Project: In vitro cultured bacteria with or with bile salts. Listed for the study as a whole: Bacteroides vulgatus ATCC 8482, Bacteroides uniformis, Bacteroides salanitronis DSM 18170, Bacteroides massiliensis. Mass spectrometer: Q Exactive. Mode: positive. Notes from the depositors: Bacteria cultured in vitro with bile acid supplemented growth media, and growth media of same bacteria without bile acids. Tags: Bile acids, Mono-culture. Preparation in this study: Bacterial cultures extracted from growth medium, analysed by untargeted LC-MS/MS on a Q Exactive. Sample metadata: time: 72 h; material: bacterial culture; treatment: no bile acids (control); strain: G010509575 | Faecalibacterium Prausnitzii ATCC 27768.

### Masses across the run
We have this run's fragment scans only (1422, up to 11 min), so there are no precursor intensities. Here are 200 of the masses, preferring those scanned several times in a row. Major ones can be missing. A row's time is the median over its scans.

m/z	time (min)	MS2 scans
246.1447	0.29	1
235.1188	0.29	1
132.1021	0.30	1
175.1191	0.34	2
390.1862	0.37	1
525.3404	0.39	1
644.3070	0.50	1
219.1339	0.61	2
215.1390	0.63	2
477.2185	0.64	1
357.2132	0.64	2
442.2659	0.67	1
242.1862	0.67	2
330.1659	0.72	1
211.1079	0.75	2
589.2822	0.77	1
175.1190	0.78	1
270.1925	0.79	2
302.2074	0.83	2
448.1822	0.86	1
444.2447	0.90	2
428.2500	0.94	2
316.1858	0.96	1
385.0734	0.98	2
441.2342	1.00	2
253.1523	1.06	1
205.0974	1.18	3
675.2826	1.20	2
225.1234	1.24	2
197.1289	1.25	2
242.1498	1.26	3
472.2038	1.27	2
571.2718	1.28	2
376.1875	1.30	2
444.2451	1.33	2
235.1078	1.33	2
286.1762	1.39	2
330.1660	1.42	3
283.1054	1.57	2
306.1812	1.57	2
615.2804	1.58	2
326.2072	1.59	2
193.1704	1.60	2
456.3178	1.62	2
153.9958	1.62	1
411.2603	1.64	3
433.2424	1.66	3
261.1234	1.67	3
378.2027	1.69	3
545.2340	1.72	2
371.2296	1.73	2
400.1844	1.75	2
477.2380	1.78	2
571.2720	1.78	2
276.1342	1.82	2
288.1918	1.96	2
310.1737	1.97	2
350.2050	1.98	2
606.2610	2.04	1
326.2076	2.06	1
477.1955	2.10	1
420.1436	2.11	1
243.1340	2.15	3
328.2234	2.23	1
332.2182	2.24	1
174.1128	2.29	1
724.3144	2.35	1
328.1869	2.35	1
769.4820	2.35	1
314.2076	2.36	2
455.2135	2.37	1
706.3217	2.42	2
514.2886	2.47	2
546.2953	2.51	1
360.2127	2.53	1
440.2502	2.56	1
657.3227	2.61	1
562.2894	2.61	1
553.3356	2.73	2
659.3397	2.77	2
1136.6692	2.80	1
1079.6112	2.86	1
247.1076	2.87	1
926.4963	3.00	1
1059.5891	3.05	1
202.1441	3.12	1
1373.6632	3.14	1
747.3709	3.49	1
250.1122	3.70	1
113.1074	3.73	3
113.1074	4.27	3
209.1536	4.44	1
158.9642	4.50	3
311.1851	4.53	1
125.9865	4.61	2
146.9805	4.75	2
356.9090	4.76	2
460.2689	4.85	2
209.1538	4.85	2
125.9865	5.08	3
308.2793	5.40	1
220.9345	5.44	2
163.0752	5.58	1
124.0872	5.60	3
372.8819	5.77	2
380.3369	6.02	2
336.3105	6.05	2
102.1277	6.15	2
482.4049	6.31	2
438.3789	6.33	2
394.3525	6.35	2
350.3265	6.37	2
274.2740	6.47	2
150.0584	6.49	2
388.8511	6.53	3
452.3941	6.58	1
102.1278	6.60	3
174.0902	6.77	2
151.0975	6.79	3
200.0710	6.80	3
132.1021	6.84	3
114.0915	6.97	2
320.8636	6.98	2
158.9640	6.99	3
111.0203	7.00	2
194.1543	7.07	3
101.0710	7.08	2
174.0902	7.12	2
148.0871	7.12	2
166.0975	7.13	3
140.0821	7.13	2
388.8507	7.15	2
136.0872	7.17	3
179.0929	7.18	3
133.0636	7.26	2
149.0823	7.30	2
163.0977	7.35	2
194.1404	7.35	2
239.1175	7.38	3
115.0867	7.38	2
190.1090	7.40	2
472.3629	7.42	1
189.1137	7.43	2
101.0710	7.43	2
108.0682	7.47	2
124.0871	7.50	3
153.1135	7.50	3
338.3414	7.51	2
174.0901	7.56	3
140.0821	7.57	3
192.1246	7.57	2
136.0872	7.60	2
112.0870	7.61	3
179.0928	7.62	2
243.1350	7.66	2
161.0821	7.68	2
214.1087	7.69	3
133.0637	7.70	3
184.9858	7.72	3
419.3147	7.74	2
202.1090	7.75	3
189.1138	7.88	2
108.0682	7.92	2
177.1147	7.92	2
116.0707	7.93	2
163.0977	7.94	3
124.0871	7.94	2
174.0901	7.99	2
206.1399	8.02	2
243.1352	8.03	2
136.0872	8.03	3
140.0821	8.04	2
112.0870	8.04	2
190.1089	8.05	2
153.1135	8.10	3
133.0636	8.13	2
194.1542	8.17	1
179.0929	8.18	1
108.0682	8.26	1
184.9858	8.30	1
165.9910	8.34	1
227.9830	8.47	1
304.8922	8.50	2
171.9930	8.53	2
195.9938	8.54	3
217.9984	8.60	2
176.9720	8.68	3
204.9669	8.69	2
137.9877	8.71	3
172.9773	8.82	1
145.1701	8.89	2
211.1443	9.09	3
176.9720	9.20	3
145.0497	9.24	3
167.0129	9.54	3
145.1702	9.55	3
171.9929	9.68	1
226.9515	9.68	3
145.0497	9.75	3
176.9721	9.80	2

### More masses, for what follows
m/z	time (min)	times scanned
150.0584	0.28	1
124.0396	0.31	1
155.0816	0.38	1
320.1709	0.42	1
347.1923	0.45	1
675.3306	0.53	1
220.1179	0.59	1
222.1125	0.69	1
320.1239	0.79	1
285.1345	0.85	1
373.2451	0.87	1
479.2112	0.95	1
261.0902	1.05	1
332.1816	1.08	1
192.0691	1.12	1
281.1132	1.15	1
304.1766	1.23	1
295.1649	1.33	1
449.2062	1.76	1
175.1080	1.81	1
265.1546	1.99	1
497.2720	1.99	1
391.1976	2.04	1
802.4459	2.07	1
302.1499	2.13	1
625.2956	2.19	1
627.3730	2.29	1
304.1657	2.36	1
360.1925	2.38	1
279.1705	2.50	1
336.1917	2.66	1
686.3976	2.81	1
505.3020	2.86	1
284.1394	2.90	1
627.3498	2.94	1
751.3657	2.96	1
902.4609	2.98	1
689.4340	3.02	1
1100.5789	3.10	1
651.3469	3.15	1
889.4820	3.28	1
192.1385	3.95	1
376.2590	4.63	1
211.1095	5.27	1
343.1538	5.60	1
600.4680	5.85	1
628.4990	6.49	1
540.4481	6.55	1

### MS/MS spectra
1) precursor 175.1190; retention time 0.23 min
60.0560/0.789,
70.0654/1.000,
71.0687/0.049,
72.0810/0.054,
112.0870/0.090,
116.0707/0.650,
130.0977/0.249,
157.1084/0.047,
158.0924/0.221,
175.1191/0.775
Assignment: [M+H]+, C6H14N4O2, N=C(N)NCCCC(N)C(=O)O, Arginine [level 2] No standard was run, so an isomer is possible.
Peak assignments:
- 70.0654 C4H8N+ loss of C2H7N3O2
- 72.0810 C4H10N+ loss of C2H5N3O2
- 112.0870 C5H10N3+ loss of CH5NO2
- 116.0707 C5H10NO2+ (*CCCC(N)C(=O)O)
- 130.0977 C5H12N3O+ loss of CH3NO
- 157.1084 C6H13N4O+ loss of H2O
- 158.0924 C6H12N3O2+ loss of NH3
- 175.1191 C6H15N4O2+ precursor

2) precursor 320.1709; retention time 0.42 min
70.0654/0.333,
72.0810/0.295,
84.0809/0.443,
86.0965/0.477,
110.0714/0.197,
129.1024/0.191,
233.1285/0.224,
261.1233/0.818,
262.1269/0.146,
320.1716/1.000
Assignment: [M+H]+ of C15H21N5O3; a weak lead is N=C(N)NCCCC1NC(=O)C(Cc2ccc(O)cc2)NC1=O or something close to it.
Peak assignments:
- 70.0654 C4H8N+
- 72.0810 C4H10N+
- 84.0809 C5H10N+
- 86.0965 C5H12N+
- 110.0714 C5H8N3+
- 129.1024 C6H13N2O+ loss of C9H9N3O2
- 233.1285 C13H17N2O2+ loss of C2H5N3O
- 261.1233 C14H17N2O3+ loss of CH5N3
- 320.1716 C15H22N5O3+ precursor

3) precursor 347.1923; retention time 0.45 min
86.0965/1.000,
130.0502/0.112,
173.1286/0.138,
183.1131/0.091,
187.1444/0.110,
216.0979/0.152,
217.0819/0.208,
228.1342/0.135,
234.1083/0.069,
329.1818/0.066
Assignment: [M+H]+ of C14H26N4O6; a weak lead is Ile-Asn-Thr, CCC(C)C(N)C(=O)NC(CC(N)=O)C(=O)NC(C(=O)O)C(C)O or something close to it. Class: Polypeptides.
Structure candidates for C14H26N4O6 [M+H]+, most likely first:
- Ile-Asn-Thr, CCC(C)C(N)C(=O)NC(CC(N)=O)C(=O)NC(C(=O)O)C(C)O, p=42%
- Leu-Asn-Thr, CC(C)CC(N)C(=O)NC(CC(N)=O)C(=O)NC(C(=O)O)C(C)O, p=7%
- something else, p=51%
Peak assignments:
- 86.0965 C5H12N+
- 130.0502 C5H8NO3+
- 173.1286 C8H17N2O2+ loss of C6H10N2O4
- 183.1131 C9H15N2O2+ loss of C5H12N2O4
- 187.1444 C9H19N2O2+ loss of C5H8N2O4
- 216.0979 C8H14N3O4+ loss of C6H13NO2
- 217.0819 C8H13N2O5+ loss of C6H14N2O
- 228.1342 C10H18N3O3+ loss of C4H9NO3
- 234.1083 C8H16N3O5+ loss of C6H11NO
- 329.1818 C14H25N4O5+ loss of H2O

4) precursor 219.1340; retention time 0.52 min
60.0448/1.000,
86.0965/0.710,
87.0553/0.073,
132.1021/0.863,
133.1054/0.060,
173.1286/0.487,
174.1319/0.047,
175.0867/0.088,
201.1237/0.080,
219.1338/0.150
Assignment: Level 2: Serylleucine | C9H18N2O4 | [M+H]+ | CC(C)CC(NC(=O)C(N)CO)C(=O)O Ambiguous: Ser-Ile (CCC(C)C(NC(=O)C(N)CO)C(=O)O) fits too. Class: Organic acids and derivatives > Carboxylic acids and derivatives.
Peak assignments:
- 60.0448 C2H6NO+ loss of C7H13NO3
- 86.0965 C5H12N+ loss of C4H7NO4
- 87.0553 C3H7N2O+ loss of C6H12O3
- 132.1021 C6H14NO2+ loss of C3H5NO2
- 173.1286 C8H17N2O2+ loss of CH2O2
- 201.1237 C9H17N2O3+ loss of H2O
- 219.1338 C9H19N2O4+ precursor

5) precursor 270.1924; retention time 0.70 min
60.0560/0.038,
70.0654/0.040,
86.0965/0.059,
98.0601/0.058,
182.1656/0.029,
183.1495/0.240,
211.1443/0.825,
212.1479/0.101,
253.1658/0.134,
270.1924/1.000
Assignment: [M+H]+ of C12H23N5O2; a weak lead is cyclo(L-Leu-Arg), CC(C)CC1NC(=O)C(CCCNC(=N)N)NC1=O or something close to it. Class: Carboxylic acids and derivatives.
Structure candidates for C12H23N5O2 [M+H]+, most likely first:
- cyclo(L-Leu-Arg), CC(C)CC1NC(=O)C(CCCNC(=N)N)NC1=O, p=36%
- CCC(C)C1NC(=O)C(CCCNC(=N)N)NC1=O (in silico), p=8%
- something else, p=56%
Peak assignments:
- 70.0654 C4H8N+
- 86.0965 C5H12N+ loss of C7H12N4O2
- 98.0601 C5H8NO+ loss of C7H16N4O
- 183.1495 C10H19N2O+ loss of C2H5N3O
- 211.1443 C11H19N2O2+ loss of CH5N3
- 253.1658 C12H21N4O2+ loss of NH3
- 270.1924 C12H24N5O2+ precursor

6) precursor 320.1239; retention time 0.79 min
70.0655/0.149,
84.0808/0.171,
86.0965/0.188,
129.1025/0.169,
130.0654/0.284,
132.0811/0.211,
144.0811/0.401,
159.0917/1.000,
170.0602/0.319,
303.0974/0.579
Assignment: [M+H]+ of C15H17N3O5; a weak lead is Tryptophyl-Aspartate, NC(Cc1c[nH]c2ccccc12)C(=O)NC(CC(=O)O)C(=O)O or something close to it. Class: Carboxylic acids and derivatives.
Peak assignments:
- 70.0655 C4H8N+
- 84.0808 C5H10N+
- 86.0965 C5H12N+
- 129.1025 C6H13N2O+ loss of C9H5NO4
- 130.0654 C9H8N+ loss of C6H10N2O5
- 132.0811 C9H10N+ loss of C6H8N2O5
- 144.0811 C10H10N+ loss of C5H8N2O5
- 159.0917 C10H11N2+ loss of C5H7NO5
- 170.0602 C11H8NO+ loss of C4H10N2O4
- 303.0974 C15H15N2O5+ loss of NH3

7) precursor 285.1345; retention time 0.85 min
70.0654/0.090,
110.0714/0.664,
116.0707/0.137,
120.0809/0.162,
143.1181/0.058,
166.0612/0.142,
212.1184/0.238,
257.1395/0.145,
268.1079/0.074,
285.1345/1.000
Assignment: [M+H]+ of C15H16N4O2; a weak lead is CYCLO(-HIS-PHE), O=C1NC(Cc2cnc[nH]2)C(=O)NC1Cc1ccccc1 or something close to it. Class: Carboxylic acids and derivatives.
Peak assignments:
- 70.0654 C4H8N+
- 110.0714 C5H8N3+ loss of C10H9NO2
- 116.0707 C5H10NO2+ loss of C10H7N3
- 120.0809 C8H10N+ loss of C7H7N3O2
- 166.0612 C7H8N3O2+ loss of C8H9N
- 212.1184 C13H14N3+ loss of C2H3NO2
- 257.1395 C14H17N4O+ loss of CO
- 268.1079 C15H14N3O2+ loss of NH3
- 285.1345 C15H17N4O2+ precursor

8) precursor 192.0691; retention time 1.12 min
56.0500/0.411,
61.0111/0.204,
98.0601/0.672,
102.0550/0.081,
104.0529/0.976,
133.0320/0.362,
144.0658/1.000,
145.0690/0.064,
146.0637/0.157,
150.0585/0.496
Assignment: Neutral formula C7H13NO3S ([M+H]+); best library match N-acetyl-dl-methionine, SMILES CSCCC(NC(C)=O)C(=O)O. Alternative with the same formula: CCCC(=O)NC(CS)C(=O)O. Belongs to Carboxylic acids and derivatives.
Peak assignments:
- 56.0500 C3H6N+ loss of C4H8O3S
- 61.0111 C2H5S+ loss of C5H9NO3
- 98.0601 C5H8NO+ loss of C2H6O2S
- 102.0550 C4H8NO2+ loss of C3H6OS
- 104.0529 C4H10NS+ loss of C3H4O3
- 133.0320 C5H9O2S+ loss of C2H5NO
- 144.0658 C6H10NO3+ loss of CH4S
- 146.0637 C6H12NOS+ loss of CH2O2
- 150.0585 C5H12NO2S+ loss of C2H2O

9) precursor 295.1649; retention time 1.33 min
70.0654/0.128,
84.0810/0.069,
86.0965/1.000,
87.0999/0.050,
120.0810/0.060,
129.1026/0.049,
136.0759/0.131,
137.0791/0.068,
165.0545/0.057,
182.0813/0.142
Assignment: [M+H]+ of C15H22N2O4; a weak lead is H-Leu-Tyr-OH, CC(C)CC(N)C(=O)NC(Cc1ccc(O)cc1)C(=O)O or something close to it.
Structure candidates for C15H22N2O4 [M+H]+, most likely first:
- H-Leu-Tyr-OH, CC(C)CC(N)C(=O)NC(Cc1ccc(O)cc1)C(=O)O, p=37%
- Ile-Tyr, CCC(C)C(N)C(=O)NC(Cc1ccc(O)cc1)C(=O)O, p=7%
- CC(C)CC(N)C(=O)OC(=O)C(N)Cc1ccc(O)cc1, p=5%
- something else, p=51%
Peak assignments:
- 70.0654 C4H8N+
- 84.0810 C5H10N+
- 86.0965 C5H12N+
- 120.0810 C8H10N+ loss of C7H13NO4
- 129.1026 C6H13N2O+ loss of C9H10O3
- 136.0759 C8H10NO+ loss of C7H13NO3
- 165.0545 C9H9O3+ loss of C6H14N2O
- 182.0813 C9H12NO3+ loss of C6H11NO

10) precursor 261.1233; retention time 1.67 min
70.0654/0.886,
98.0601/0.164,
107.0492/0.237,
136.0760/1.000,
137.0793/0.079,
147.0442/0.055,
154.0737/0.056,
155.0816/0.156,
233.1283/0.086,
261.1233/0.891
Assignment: Level 2: cyclo(tyrosyl-prolyl) | C14H16N2O3 | [M+H]+ | O=C1C(Cc2ccc(O)cc2)N=C(O)C2CCCN12 A positional isomer or stereoisomer could give the same spectrum. (Organic acids and derivatives > Carboxylic acids and derivatives).
Peak assignments:
- 70.0654 C4H8N+ pyrrolinium (proline/pyrrolidine immonium)
- 98.0601 C5H8NO+ loss of C9H9NO2
- 107.0492 C7H7O+ hydroxybenzyl
- 136.0760 C8H10NO+ tyrosine immonium
- 147.0442 C9H7O2+ loss of C5H10N2O
- 155.0816 C7H11N2O2+ (*C1N=C(O)C2CCCN2C1=O)
- 233.1283 C13H17N2O2+ loss of CO
- 261.1233 C14H17N2O3+ precursor

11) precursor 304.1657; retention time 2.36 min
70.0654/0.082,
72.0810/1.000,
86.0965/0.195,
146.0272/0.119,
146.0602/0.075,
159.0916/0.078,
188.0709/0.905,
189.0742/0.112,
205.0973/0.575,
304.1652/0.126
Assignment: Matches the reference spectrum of Val-trp. Formula C16H21N3O3, ion [M+H]+, structure CC(C)C(N)C(=O)NC(Cc1c[nH]c2ccccc12)C(=O)O.
Peak assignments:
- 70.0654 C4H8N+
- 72.0810 C4H10N+ valine immonium
- 86.0965 C5H12N+
- 146.0602 C9H8NO+ loss of C7H14N2O2
- 159.0916 C10H11N2+ tryptophan immonium
- 188.0709 C11H10NO2+ (*C(Cc1c[nH]c2ccccc12)C(=O)O)
- 205.0973 C11H13N2O2+ (*NC(Cc1c[nH]c2ccccc12)C(=O)O)
- 304.1652 C16H22N3O3+ precursor

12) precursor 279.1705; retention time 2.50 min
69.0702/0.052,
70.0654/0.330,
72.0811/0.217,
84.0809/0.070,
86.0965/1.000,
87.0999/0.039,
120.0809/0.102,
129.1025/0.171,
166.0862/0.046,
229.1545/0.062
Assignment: [M+H]+ of C15H22N2O3. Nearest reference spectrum H-Leu-Phe-OH, CC(C)CC(N)C(=O)NC(Cc1ccccc1)C(=O)O; the fit is partial, so an isomer is as likely. Class: Carboxylic acids and derivatives.
Peak assignments:
- 69.0702 C5H9+
- 70.0654 C4H8N+
- 72.0811 C4H10N+
- 84.0809 C5H10N+ loss of C10H13NO3
- 86.0965 C5H12N+ loss of C10H11NO3
- 120.0809 C8H10N+ loss of C7H13NO3
- 129.1025 C6H13N2O+ loss of C9H10O2
- 166.0862 C9H12NO2+ loss of C6H11NO

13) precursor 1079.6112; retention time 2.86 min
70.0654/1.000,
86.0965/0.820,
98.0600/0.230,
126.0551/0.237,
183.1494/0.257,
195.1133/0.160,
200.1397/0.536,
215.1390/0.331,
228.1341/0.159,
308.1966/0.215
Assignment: [M+H]+ of C49H82N12O15; a weak lead is CCC(C)C(NC(=O)C(N)CC(N)=O)C(=O)N1CCCC1C(=O)N1CCCC1C(=O)NC(CC(C)C)C(=O)NC(C(=O)NC(CCC(N)=O)C(=O)NC(C(=O)N1CCCC1C(=O)NC(C(=O)O)C(C)C)C(C)O)C(C)O or something close to it.
Structure candidates for C49H82N12O15 [M+H]+, most likely first:
- CCC(C)C(NC(=O)C(N)CC(N)=O)C(=O)N1CCCC1C(=O)N1CCCC1C(=O)NC(CC(C)C)C(=O)NC(C(=O)NC(CCC(N)=O)C(=O)NC(C(=O)N1CCCC1C(=O)NC(C(=O)O)C(C)C)C(C)O)C(C)O, p=25%
- something else, p=75%
Peak assignments:
- 70.0654 C4H8N+
- 86.0965 C5H12N+
- 98.0600 C5H8NO+
- 126.0551 C6H8NO2+
- 183.1494 C10H19N2O+
- 195.1133 C10H15N2O2+
- 200.1397 C9H18N3O2+
- 215.1390 C10H19N2O3+
- 228.1341 C10H18N3O3+
- 308.1966 C16H26N3O3+

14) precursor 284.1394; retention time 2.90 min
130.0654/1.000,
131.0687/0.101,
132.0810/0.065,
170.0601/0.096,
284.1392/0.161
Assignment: [M+H]+ of cyclo(L-Trp-L-Pro) (C16H17N3O2); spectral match. O=C1NC(Cc2c[nH]c3ccccc23)C(=O)N2CCCC12 Isomers are not excluded.
Peak assignments:
- 130.0654 C9H8N+ indolylmethyl (quinolinium)
- 132.0810 C9H10N+ (*Cc1c[nH]c2ccccc12)
- 170.0601 C11H8NO+ loss of C5H10N2O
- 284.1392 C16H18N3O2+ precursor

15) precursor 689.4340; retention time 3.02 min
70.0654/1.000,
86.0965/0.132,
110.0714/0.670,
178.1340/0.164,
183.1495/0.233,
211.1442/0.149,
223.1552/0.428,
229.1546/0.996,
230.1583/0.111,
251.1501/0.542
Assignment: [M+H]+ of C34H56N8O7; a weak lead is CC(C)CC(NC(=O)C1CCCN1C(=O)C(CC(C)C)NC(=O)C1CCCN1C(=O)C(CC(C)C)NC(=O)C(N)Cc1cnc[nH]1)C(=O)O or something close to it.
Structure candidates for C34H56N8O7 [M+H]+, most likely first:
- CC(C)CC(NC(=O)C1CCCN1C(=O)C(CC(C)C)NC(=O)C1CCCN1C(=O)C(CC(C)C)NC(=O)C(N)Cc1cnc[nH]1)C(=O)O, p=31%
- CC(C)CC(N)C(=O)NC(Cc1cnc[nH]1)C(=O)NC(CC(C)C)C(=O)N1CCCC1C(=O)NC(CC(C)C)C(=O)N1CCCC1C(=O)O, p=4%
- something else, p=65%
Peak assignments:
- 70.0654 C4H8N+
- 86.0965 C5H12N+
- 110.0714 C5H8N3+
- 178.1340 C10H16N3+
- 183.1495 C10H19N2O+
- 211.1442 C11H19N2O2+
- 223.1552 C11H19N4O+
- 229.1546 C11H21N2O3+

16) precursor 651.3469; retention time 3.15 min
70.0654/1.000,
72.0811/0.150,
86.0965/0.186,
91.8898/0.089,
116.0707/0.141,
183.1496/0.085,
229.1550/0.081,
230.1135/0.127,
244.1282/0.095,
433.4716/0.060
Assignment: [M+Na]+ of C32H48N6O7; a weak lead is CCC(C)C(NC(=O)C1CCCN1C(=O)C(Cc1ccccc1)NC(=O)C1CCCN1C(=O)CN)C(=O)NC(C(=O)O)C(C)C or something close to it. Class: Polypeptides. This ion alone may not settle the call.
Peak assignments:
- 70.0654 C4H8N+
- 72.0811 C4H10N+
- 86.0965 C5H12N+
- 116.0707 C5H10NO2+
- 183.1496 C10H19N2O+
- 229.1550 C11H21N2O3+
- 230.1135 C9H16N3O4+

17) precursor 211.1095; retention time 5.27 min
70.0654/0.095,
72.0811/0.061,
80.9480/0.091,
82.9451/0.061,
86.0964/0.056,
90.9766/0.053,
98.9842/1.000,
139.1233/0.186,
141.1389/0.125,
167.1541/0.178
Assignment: [M+H]+ of C8H19O4P; a weak lead is Di-n-butyl phosphate, CCCCOP(=O)(O)OCCCC or something close to it. Class: Organic phosphoric acids and derivatives.
Structure candidates for C8H19O4P [M+H]+, most likely first:
- Di-n-butyl phosphate, CCCCOP(=O)(O)OCCCC, p=41%
- 2-Ethylhexyl dihydrogen phosphate, CCCCC(CC)COP(=O)(O)O, p=8%
- Octyl dihydrogen phosphate, CCCCCCCCOP(=O)(O)O, p=6%
- something else, p=45%
Peak assignments:
- 98.9842 H4O4P+ loss of C8H16

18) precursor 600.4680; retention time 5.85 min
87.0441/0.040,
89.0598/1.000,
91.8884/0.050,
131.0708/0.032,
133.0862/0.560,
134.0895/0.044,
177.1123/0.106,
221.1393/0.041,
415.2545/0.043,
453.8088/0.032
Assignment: Likely Polidocanol, CCCCCCCCCCCCOCCOCCOCCOCCOCCOCCOCCOCCOCCO or a close isomer (C30H62O10, [M+NH4]+). Class: Organooxygen compounds.
Peak assignments:
- 87.0441 C4H7O2+
- 89.0598 C4H9O2+
- 133.0862 C6H13O3+
- 177.1123 C8H17O4+
- 221.1393 C10H21O5+
- 415.2545 C18H39O10+ loss of C12H27N

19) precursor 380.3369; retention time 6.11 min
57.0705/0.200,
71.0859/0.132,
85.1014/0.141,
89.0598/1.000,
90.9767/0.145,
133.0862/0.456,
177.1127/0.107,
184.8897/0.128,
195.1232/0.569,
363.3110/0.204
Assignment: Likely 3,6,9,12-Tetraoxatetracosan-1-ol, CCCCCCCCCCCCOCCOCCOCCOCCO or a close isomer (C20H42O5, [M+NH4]+). Class: Organooxygen compounds.
Peak assignments:
- 57.0705 C4H9+
- 71.0859 C5H11+
- 85.1014 C6H13+
- 195.1232 C8H19O5+ loss of C12H27N
- 363.3110 C20H43O5+ loss of NH3

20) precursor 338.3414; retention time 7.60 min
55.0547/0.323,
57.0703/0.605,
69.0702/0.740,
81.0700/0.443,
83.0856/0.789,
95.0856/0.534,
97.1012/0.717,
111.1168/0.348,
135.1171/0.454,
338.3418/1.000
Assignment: C22H43NO, seen as [M+H]+: FA 22:1 amide. Compound class: fatty acid amide.
Peak assignments:
- 55.0547 C4H7+
- 57.0703 C4H9+
- 69.0702 C5H9+
- 81.0700 C6H9+
- 83.0856 C6H11+
- 95.0856 C7H11+
- 97.1012 C7H13+
- 111.1168 C8H15+
- 135.1171 C10H15+
- 338.3418 C22H44NO+ precursor

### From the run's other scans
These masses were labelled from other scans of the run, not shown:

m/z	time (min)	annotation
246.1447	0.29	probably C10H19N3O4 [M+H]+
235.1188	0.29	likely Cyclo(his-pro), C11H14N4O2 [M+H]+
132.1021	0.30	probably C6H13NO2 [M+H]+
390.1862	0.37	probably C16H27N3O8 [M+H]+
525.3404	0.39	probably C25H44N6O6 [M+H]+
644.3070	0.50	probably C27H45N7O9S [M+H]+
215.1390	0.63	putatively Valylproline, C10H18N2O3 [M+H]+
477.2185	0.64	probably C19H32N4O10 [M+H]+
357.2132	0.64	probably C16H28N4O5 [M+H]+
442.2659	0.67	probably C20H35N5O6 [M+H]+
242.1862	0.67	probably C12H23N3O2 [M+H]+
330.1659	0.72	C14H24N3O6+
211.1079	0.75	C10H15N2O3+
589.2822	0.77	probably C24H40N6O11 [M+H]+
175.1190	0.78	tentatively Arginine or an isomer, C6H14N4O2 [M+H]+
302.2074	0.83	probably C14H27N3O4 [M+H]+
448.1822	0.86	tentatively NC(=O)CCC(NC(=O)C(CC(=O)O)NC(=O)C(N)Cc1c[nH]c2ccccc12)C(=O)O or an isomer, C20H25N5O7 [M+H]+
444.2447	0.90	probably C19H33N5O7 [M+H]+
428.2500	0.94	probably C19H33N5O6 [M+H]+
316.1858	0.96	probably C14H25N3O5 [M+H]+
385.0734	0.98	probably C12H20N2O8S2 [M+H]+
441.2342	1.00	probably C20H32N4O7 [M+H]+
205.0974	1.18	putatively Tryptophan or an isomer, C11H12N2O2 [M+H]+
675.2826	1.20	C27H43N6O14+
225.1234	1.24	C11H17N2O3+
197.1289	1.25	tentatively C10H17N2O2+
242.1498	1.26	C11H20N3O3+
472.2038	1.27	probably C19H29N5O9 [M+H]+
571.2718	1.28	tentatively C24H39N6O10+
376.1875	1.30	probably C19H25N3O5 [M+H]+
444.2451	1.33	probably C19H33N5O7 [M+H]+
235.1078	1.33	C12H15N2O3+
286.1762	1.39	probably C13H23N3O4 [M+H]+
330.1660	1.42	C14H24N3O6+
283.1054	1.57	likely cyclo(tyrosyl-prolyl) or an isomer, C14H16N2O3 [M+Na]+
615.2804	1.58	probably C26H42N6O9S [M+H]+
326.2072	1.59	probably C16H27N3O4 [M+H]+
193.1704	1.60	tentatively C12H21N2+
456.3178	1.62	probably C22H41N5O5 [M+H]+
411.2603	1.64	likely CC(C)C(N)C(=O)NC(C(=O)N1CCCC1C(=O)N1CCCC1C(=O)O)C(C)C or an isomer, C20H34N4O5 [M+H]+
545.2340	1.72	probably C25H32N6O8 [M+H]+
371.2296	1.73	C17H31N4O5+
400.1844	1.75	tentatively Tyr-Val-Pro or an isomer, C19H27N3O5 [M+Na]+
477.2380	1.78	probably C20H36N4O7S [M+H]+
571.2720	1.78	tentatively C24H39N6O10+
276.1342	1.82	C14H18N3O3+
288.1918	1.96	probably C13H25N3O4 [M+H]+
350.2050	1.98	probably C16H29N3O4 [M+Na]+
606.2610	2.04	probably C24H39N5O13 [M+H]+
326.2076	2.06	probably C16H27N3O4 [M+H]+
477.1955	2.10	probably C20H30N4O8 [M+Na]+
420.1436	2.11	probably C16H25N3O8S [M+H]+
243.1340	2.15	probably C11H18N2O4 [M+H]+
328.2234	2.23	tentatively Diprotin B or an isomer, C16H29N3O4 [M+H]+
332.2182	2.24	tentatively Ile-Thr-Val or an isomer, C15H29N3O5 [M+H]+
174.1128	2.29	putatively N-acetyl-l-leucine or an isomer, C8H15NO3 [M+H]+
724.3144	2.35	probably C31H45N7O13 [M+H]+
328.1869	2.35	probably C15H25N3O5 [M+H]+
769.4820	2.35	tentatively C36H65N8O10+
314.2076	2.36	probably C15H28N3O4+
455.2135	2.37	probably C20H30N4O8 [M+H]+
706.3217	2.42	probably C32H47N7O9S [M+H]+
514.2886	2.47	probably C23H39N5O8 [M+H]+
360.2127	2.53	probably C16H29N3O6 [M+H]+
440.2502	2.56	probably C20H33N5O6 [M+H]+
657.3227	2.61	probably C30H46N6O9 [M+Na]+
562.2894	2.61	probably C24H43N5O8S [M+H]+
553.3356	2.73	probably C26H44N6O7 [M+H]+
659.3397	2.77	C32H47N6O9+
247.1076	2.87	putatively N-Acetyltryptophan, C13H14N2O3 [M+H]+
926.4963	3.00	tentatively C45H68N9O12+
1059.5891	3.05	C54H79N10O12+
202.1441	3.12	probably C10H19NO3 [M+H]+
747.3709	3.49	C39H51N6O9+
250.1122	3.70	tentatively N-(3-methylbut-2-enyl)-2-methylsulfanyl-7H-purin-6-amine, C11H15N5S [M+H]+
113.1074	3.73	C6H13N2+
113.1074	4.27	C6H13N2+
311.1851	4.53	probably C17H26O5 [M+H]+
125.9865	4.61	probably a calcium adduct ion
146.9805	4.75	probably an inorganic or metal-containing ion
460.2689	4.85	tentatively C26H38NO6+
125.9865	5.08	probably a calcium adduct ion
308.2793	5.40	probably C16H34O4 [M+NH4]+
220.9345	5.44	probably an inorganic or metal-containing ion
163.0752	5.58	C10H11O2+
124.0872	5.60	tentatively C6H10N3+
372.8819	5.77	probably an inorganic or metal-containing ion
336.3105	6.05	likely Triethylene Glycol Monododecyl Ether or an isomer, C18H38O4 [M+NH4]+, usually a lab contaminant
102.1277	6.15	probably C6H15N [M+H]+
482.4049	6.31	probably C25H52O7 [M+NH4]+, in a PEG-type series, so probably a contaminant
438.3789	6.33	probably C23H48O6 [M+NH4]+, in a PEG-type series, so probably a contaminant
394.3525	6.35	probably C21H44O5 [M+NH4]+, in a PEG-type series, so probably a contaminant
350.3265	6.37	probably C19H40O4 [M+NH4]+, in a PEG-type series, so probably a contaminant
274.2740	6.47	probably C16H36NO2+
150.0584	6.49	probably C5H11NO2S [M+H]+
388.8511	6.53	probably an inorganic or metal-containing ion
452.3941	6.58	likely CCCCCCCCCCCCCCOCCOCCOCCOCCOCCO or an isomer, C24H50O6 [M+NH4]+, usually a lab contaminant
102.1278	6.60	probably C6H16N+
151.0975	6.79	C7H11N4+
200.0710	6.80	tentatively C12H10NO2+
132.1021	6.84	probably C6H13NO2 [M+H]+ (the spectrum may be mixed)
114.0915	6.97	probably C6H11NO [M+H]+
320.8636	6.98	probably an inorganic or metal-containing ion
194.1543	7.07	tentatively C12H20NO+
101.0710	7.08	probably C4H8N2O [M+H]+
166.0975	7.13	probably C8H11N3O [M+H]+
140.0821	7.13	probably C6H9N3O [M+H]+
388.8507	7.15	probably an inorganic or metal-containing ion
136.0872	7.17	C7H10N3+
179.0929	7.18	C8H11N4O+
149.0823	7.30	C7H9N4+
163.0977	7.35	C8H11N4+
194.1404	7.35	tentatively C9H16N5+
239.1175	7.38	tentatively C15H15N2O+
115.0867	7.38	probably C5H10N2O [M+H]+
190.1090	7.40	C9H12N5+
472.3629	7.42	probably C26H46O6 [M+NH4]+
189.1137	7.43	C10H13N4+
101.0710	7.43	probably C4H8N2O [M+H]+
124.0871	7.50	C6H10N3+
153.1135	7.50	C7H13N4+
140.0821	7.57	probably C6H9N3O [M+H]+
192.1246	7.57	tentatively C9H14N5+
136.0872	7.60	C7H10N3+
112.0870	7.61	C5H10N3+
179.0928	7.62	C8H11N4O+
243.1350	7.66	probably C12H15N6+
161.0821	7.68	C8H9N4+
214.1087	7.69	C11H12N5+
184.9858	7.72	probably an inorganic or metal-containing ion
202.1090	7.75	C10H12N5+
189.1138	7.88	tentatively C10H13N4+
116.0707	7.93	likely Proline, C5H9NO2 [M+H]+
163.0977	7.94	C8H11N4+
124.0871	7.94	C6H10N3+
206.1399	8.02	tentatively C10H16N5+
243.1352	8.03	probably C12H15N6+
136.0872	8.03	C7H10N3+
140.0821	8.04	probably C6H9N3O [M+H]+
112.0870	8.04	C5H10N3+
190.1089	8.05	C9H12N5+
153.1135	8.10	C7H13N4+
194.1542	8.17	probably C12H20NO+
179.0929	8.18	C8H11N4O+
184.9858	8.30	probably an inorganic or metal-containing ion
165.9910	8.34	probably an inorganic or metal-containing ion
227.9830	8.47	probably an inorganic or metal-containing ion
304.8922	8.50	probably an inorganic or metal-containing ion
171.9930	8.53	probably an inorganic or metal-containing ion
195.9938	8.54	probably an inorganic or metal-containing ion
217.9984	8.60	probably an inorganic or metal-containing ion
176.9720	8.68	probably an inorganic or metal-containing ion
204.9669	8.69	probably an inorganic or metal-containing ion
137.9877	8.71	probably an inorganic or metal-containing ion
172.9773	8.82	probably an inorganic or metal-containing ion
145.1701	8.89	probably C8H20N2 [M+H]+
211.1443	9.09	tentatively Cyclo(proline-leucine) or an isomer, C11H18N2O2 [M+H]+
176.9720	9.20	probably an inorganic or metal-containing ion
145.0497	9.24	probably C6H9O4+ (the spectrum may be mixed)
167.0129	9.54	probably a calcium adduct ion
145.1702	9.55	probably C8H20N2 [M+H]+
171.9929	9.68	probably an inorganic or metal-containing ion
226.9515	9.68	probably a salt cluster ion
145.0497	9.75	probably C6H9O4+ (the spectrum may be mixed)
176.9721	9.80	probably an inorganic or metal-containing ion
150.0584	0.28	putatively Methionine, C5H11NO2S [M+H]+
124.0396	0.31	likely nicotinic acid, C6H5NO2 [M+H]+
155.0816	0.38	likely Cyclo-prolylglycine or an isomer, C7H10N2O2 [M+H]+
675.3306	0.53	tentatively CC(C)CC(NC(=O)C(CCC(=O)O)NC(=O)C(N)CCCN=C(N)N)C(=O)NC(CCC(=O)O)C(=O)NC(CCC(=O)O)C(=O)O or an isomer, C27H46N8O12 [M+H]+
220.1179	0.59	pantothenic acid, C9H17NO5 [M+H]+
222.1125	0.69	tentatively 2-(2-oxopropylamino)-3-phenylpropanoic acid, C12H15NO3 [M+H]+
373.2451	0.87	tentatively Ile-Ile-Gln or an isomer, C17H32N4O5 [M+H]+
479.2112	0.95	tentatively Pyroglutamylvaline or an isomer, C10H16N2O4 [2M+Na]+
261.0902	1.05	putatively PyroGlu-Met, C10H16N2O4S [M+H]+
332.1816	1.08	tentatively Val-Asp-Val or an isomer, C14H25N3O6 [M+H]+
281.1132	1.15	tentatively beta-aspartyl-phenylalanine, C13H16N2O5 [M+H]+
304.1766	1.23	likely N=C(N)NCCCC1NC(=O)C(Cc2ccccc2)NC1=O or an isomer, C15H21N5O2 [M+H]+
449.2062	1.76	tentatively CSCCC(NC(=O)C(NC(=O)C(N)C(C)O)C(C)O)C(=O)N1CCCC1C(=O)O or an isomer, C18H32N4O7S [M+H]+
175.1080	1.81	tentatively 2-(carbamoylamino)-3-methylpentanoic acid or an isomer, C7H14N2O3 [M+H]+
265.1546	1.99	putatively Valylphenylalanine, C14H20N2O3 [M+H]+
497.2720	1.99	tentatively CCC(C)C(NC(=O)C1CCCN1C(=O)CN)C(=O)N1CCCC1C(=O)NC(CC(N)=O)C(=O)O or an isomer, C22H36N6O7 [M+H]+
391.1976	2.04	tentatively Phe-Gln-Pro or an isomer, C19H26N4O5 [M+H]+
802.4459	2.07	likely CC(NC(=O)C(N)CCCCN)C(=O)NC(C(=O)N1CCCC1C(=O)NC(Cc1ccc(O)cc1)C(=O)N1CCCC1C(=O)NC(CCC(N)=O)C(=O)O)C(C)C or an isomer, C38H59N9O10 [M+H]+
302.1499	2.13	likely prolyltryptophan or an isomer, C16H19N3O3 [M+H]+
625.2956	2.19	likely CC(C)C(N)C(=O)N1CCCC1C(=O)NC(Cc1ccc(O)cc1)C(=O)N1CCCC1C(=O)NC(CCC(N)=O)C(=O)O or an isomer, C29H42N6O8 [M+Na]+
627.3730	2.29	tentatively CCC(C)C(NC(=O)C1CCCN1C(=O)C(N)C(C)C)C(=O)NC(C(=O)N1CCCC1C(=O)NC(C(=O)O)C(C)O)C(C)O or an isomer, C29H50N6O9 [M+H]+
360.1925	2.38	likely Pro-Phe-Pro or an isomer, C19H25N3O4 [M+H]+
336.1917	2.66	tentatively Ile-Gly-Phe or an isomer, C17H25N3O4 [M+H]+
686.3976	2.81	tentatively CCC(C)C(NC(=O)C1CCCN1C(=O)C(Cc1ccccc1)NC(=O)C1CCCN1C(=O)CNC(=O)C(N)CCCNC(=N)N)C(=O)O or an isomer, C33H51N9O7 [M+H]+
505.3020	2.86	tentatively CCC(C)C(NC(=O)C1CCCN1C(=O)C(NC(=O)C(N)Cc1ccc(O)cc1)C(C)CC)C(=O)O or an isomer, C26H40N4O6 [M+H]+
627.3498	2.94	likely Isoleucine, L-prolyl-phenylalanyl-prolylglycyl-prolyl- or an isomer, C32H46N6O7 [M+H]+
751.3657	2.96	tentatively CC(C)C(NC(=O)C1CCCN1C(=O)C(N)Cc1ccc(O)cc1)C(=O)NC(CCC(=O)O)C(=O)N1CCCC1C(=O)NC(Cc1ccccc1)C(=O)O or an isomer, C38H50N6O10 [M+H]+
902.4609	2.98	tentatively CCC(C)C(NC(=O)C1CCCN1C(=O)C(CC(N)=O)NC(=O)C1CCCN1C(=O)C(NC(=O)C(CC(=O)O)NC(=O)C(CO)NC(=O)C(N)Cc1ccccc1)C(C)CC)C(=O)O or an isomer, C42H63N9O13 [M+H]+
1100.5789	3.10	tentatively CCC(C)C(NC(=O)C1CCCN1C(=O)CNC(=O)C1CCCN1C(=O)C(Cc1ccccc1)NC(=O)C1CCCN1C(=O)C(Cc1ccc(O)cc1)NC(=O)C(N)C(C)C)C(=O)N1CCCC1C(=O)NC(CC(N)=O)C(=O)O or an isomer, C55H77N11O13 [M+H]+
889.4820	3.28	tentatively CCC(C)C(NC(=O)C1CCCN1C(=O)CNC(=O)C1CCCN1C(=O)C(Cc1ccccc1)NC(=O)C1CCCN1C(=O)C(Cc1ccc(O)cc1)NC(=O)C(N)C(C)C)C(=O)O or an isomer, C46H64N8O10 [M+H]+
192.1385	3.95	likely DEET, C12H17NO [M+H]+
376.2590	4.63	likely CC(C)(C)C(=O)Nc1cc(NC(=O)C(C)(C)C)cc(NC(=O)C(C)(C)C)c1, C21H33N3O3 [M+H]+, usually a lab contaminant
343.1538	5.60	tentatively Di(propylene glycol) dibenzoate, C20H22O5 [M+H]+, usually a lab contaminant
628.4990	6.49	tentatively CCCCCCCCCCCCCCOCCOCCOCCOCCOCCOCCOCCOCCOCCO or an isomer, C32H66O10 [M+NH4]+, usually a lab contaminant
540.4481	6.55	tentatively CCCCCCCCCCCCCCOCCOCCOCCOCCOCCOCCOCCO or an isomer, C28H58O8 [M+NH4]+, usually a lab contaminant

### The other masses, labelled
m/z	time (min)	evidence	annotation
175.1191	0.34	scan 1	putatively Arginine, C6H14N4O2 [M+H]+
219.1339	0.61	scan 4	putatively Serylleucine or an isomer, C9H18N2O4 [M+H]+
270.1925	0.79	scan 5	tentatively cyclo(L-Leu-Arg) or an isomer, C12H23N5O2 [M+H]+
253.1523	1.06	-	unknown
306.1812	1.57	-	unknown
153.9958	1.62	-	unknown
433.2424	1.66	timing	probably [M+Na]+ of the molecule that gives 411.2603 (C20H34N4O5)
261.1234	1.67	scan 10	putatively cyclo(tyrosyl-prolyl), C14H16N2O3 [M+H]+
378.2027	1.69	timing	probably [M+H]+ of the molecule that gives 400.1844 (tentatively Tyr-Val-Pro or an isomer)
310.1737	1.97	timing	probably [M+Na]+ of the molecule that gives 288.1918 (C13H25N3O4)
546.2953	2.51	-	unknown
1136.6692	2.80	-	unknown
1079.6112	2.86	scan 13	tentatively CCC(C)C(NC(=O)C(N)CC(N)=O)C(=O)N1CCCC1C(=O)N1CCCC1C(=O)NC(CC(C)C)C(=O)NC(C(=O)NC(CCC(N)=O)C(=O)NC(C(=O)N1CCCC1C(=O)NC(C(=O)O)C(C)C)C(C)O)C(C)O or an isomer, C49H82N12O15 [M+H]+
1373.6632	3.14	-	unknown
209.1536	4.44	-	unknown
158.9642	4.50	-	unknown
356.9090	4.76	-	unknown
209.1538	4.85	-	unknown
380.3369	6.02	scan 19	likely 3,6,9,12-Tetraoxatetracosan-1-ol or an isomer, C20H42O5 [M+NH4]+, usually a lab contaminant
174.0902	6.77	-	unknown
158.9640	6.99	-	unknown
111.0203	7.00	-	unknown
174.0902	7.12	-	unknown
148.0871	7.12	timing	probably [M+H-H2O]+ of the molecule that gives 166.0975 (C8H11N3O)
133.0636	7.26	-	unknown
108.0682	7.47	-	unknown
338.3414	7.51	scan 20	putatively FA 22:1 amide, C22H43NO [M+H]+, usually a lab contaminant
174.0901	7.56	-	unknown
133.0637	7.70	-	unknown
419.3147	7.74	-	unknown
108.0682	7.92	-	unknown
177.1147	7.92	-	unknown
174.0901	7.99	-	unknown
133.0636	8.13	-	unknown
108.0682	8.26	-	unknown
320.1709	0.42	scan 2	tentatively N=C(N)NCCCC1NC(=O)C(Cc2ccc(O)cc2)NC1=O or an isomer, C15H21N5O3 [M+H]+
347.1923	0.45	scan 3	tentatively Ile-Asn-Thr or an isomer, C14H26N4O6 [M+H]+
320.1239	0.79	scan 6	tentatively Tryptophyl-Aspartate or an isomer, C15H17N3O5 [M+H]+
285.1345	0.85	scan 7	tentatively CYCLO(-HIS-PHE) or an isomer, C15H16N4O2 [M+H]+
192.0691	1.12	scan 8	putatively N-acetyl-dl-methionine or an isomer, C7H13NO3S [M+H]+
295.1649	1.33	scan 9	tentatively H-Leu-Tyr-OH or an isomer, C15H22N2O4 [M+H]+
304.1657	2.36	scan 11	putatively Val-trp, C16H21N3O3 [M+H]+
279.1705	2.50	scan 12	tentatively H-Leu-Phe-OH or an isomer, C15H22N2O3 [M+H]+
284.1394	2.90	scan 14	putatively cyclo(L-Trp-L-Pro), C16H17N3O2 [M+H]+
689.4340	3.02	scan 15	tentatively CC(C)CC(NC(=O)C1CCCN1C(=O)C(CC(C)C)NC(=O)C1CCCN1C(=O)C(CC(C)C)NC(=O)C(N)Cc1cnc[nH]1)C(=O)O or an isomer, C34H56N8O7 [M+H]+
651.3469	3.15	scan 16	tentatively CCC(C)C(NC(=O)C1CCCN1C(=O)C(Cc1ccccc1)NC(=O)C1CCCN1C(=O)CN)C(=O)NC(C(=O)O)C(C)C or an isomer, C32H48N6O7 [M+Na]+
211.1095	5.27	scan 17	tentatively Di-n-butyl phosphate or an isomer, C8H19O4P [M+H]+, usually a lab contaminant
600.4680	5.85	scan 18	likely Polidocanol or an isomer, C30H62O10 [M+NH4]+, usually a lab contaminant

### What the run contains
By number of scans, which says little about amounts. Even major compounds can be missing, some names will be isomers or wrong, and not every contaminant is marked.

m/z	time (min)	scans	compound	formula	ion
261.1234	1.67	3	putatively cyclo(tyrosyl-prolyl)	C14H16N2O3	[M+H]+
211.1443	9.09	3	tentatively Cyclo(proline-leucine) or an isomer	C11H18N2O2	[M+H]+
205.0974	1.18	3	putatively Tryptophan or an isomer	C11H12N2O2	[M+H]+
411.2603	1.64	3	likely CC(C)C(N)C(=O)NC(C(=O)N1CCCC1C(=O)N1CCCC1C(=O)O)C(C)C or an isomer	C20H34N4O5	[M+H]+
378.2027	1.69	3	tentatively Tyr-Val-Pro or an isomer	C19H27N3O5	probably [M+H]+
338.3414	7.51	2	putatively FA 22:1 amide, usually a lab contaminant	C22H43NO	[M+H]+
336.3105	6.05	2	likely Triethylene Glycol Monododecyl Ether or an isomer, usually a lab contaminant	C18H38O4	[M+NH4]+
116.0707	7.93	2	likely Proline	C5H9NO2	[M+H]+
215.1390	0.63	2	putatively Valylproline	C10H18N2O3	[M+H]+
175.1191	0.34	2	putatively Arginine	C6H14N4O2	[M+H]+
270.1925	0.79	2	tentatively cyclo(L-Leu-Arg) or an isomer	C12H23N5O2	[M+H]+
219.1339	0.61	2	putatively Serylleucine or an isomer	C9H18N2O4	[M+H]+
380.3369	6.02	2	likely 3,6,9,12-Tetraoxatetracosan-1-ol or an isomer, usually a lab contaminant	C20H42O5	[M+NH4]+
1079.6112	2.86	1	tentatively CCC(C)C(NC(=O)C(N)CC(N)=O)C(=O)N1CCCC1C(=O)N1CCCC1C(=O)NC(CC(C)C)C(=O)NC(C(=O)NC(CCC(N)=O)C(=O)NC(C(=O)N1CCCC1C(=O)NC(C(=O)O)C(C)C)C(C)O)C(C)O or an isomer	C49H82N12O15	[M+H]+
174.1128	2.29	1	putatively N-acetyl-l-leucine or an isomer	C8H15NO3	[M+H]+
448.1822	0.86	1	tentatively NC(=O)CCC(NC(=O)C(CC(=O)O)NC(=O)C(N)Cc1c[nH]c2ccccc12)C(=O)O or an isomer	C20H25N5O7	[M+H]+
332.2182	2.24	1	tentatively Ile-Thr-Val or an isomer	C15H29N3O5	[M+H]+
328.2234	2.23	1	tentatively Diprotin B or an isomer	C16H29N3O4	[M+H]+
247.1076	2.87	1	putatively N-Acetyltryptophan	C13H14N2O3	[M+H]+
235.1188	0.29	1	likely Cyclo(his-pro)	C11H14N4O2	[M+H]+
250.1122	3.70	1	tentatively N-(3-methylbut-2-enyl)-2-methylsulfanyl-7H-purin-6-amine	C11H15N5S	[M+H]+
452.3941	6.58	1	likely CCCCCCCCCCCCCCOCCOCCOCCOCCOCCO or an isomer, usually a lab contaminant	C24H50O6	[M+NH4]+
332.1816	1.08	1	tentatively Val-Asp-Val or an isomer	C14H25N3O6	[M+H]+
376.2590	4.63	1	likely CC(C)(C)C(=O)Nc1cc(NC(=O)C(C)(C)C)cc(NC(=O)C(C)(C)C)c1, usually a lab contaminant	C21H33N3O3	[M+H]+
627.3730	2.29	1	tentatively CCC(C)C(NC(=O)C1CCCN1C(=O)C(N)C(C)C)C(=O)NC(C(=O)N1CCCC1C(=O)NC(C(=O)O)C(C)O)C(C)O or an isomer	C29H50N6O9	[M+H]+
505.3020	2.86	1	tentatively CCC(C)C(NC(=O)C1CCCN1C(=O)C(NC(=O)C(N)Cc1ccc(O)cc1)C(C)CC)C(=O)O or an isomer	C26H40N4O6	[M+H]+
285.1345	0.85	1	tentatively CYCLO(-HIS-PHE) or an isomer	C15H16N4O2	[M+H]+
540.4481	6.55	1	tentatively CCCCCCCCCCCCCCOCCOCCOCCOCCOCCOCCOCCO or an isomer, usually a lab contaminant	C28H58O8	[M+NH4]+
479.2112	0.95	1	tentatively Pyroglutamylvaline or an isomer	C10H16N2O4	[2M+Na]+
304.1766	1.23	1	likely N=C(N)NCCCC1NC(=O)C(Cc2ccccc2)NC1=O or an isomer	C15H21N5O2	[M+H]+
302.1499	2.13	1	likely prolyltryptophan or an isomer	C16H19N3O3	[M+H]+
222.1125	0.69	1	tentatively 2-(2-oxopropylamino)-3-phenylpropanoic acid	C12H15NO3	[M+H]+
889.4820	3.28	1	tentatively CCC(C)C(NC(=O)C1CCCN1C(=O)CNC(=O)C1CCCN1C(=O)C(Cc1ccccc1)NC(=O)C1CCCN1C(=O)C(Cc1ccc(O)cc1)NC(=O)C(N)C(C)C)C(=O)O or an isomer	C46H64N8O10	[M+H]+
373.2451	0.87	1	tentatively Ile-Ile-Gln or an isomer	C17H32N4O5	[M+H]+
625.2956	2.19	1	likely CC(C)C(N)C(=O)N1CCCC1C(=O)NC(Cc1ccc(O)cc1)C(=O)N1CCCC1C(=O)NC(CCC(N)=O)C(=O)O or an isomer	C29H42N6O8	[M+Na]+
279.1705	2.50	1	tentatively H-Leu-Phe-OH or an isomer	C15H22N2O3	[M+H]+
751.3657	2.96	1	tentatively CC(C)C(NC(=O)C1CCCN1C(=O)C(N)Cc1ccc(O)cc1)C(=O)NC(CCC(=O)O)C(=O)N1CCCC1C(=O)NC(Cc1ccccc1)C(=O)O or an isomer	C38H50N6O10	[M+H]+
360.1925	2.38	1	likely Pro-Phe-Pro or an isomer	C19H25N3O4	[M+H]+
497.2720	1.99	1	tentatively CCC(C)C(NC(=O)C1CCCN1C(=O)CN)C(=O)N1CCCC1C(=O)NC(CC(N)=O)C(=O)O or an isomer	C22H36N6O7	[M+H]+
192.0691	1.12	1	putatively N-acetyl-dl-methionine or an isomer	C7H13NO3S	[M+H]+
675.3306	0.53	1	tentatively CC(C)CC(NC(=O)C(CCC(=O)O)NC(=O)C(N)CCCN=C(N)N)C(=O)NC(CCC(=O)O)C(=O)NC(CCC(=O)O)C(=O)O or an isomer	C27H46N8O12	[M+H]+
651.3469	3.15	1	tentatively CCC(C)C(NC(=O)C1CCCN1C(=O)C(Cc1ccccc1)NC(=O)C1CCCN1C(=O)CN)C(=O)NC(C(=O)O)C(C)C or an isomer	C32H48N6O7	[M+Na]+
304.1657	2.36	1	putatively Val-trp	C16H21N3O3	[M+H]+
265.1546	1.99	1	putatively Valylphenylalanine	C14H20N2O3	[M+H]+
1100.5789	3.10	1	tentatively CCC(C)C(NC(=O)C1CCCN1C(=O)CNC(=O)C1CCCN1C(=O)C(Cc1ccccc1)NC(=O)C1CCCN1C(=O)C(Cc1ccc(O)cc1)NC(=O)C(N)C(C)C)C(=O)N1CCCC1C(=O)NC(CC(N)=O)C(=O)O or an isomer	C55H77N11O13	[M+H]+
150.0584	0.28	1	putatively Methionine	C5H11NO2S	[M+H]+
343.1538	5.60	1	tentatively Di(propylene glycol) dibenzoate, usually a lab contaminant	C20H22O5	[M+H]+
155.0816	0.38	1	likely Cyclo-prolylglycine or an isomer	C7H10N2O2	[M+H]+
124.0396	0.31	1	likely nicotinic acid	C6H5NO2	[M+H]+
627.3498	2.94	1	likely Isoleucine, L-prolyl-phenylalanyl-prolylglycyl-prolyl- or an isomer	C32H46N6O7	[M+H]+
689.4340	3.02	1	tentatively CC(C)CC(NC(=O)C1CCCN1C(=O)C(CC(C)C)NC(=O)C1CCCN1C(=O)C(CC(C)C)NC(=O)C(N)Cc1cnc[nH]1)C(=O)O or an isomer	C34H56N8O7	[M+H]+
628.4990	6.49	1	tentatively CCCCCCCCCCCCCCOCCOCCOCCOCCOCCOCCOCCOCCOCCO or an isomer, usually a lab contaminant	C32H66O10	[M+NH4]+
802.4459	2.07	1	likely CC(NC(=O)C(N)CCCCN)C(=O)NC(C(=O)N1CCCC1C(=O)NC(Cc1ccc(O)cc1)C(=O)N1CCCC1C(=O)NC(CCC(N)=O)C(=O)O)C(C)C or an isomer	C38H59N9O10	[M+H]+
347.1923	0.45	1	tentatively Ile-Asn-Thr or an isomer	C14H26N4O6	[M+H]+
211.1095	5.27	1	tentatively Di-n-butyl phosphate or an isomer, usually a lab contaminant	C8H19O4P	[M+H]+
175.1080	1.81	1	tentatively 2-(carbamoylamino)-3-methylpentanoic acid or an isomer	C7H14N2O3	[M+H]+
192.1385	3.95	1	likely DEET	C12H17NO	[M+H]+
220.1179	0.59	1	pantothenic acid	C9H17NO5	[M+H]+
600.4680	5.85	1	likely Polidocanol or an isomer, usually a lab contaminant	C30H62O10	[M+NH4]+
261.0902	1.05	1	putatively PyroGlu-Met	C10H16N2O4S	[M+H]+
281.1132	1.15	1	tentatively beta-aspartyl-phenylalanine	C13H16N2O5	[M+H]+
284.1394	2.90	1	putatively cyclo(L-Trp-L-Pro)	C16H17N3O2	[M+H]+
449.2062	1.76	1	tentatively CSCCC(NC(=O)C(NC(=O)C(N)C(C)O)C(C)O)C(=O)N1CCCC1C(=O)O or an isomer	C18H32N4O7S	[M+H]+
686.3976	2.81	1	tentatively CCC(C)C(NC(=O)C1CCCN1C(=O)C(Cc1ccccc1)NC(=O)C1CCCN1C(=O)CNC(=O)C(N)CCCNC(=N)N)C(=O)O or an isomer	C33H51N9O7	[M+H]+
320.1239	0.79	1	tentatively Tryptophyl-Aspartate or an isomer	C15H17N3O5	[M+H]+
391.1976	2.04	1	tentatively Phe-Gln-Pro or an isomer	C19H26N4O5	[M+H]+
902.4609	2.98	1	tentatively CCC(C)C(NC(=O)C1CCCN1C(=O)C(CC(N)=O)NC(=O)C1CCCN1C(=O)C(NC(=O)C(CC(=O)O)NC(=O)C(CO)NC(=O)C(N)Cc1ccccc1)C(C)CC)C(=O)O or an isomer	C42H63N9O13	[M+H]+
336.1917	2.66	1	tentatively Ile-Gly-Phe or an isomer	C17H25N3O4	[M+H]+
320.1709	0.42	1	tentatively N=C(N)NCCCC1NC(=O)C(Cc2ccc(O)cc2)NC1=O or an isomer	C15H21N5O3	[M+H]+
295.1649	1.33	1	tentatively H-Leu-Tyr-OH or an isomer	C15H22N2O4	[M+H]+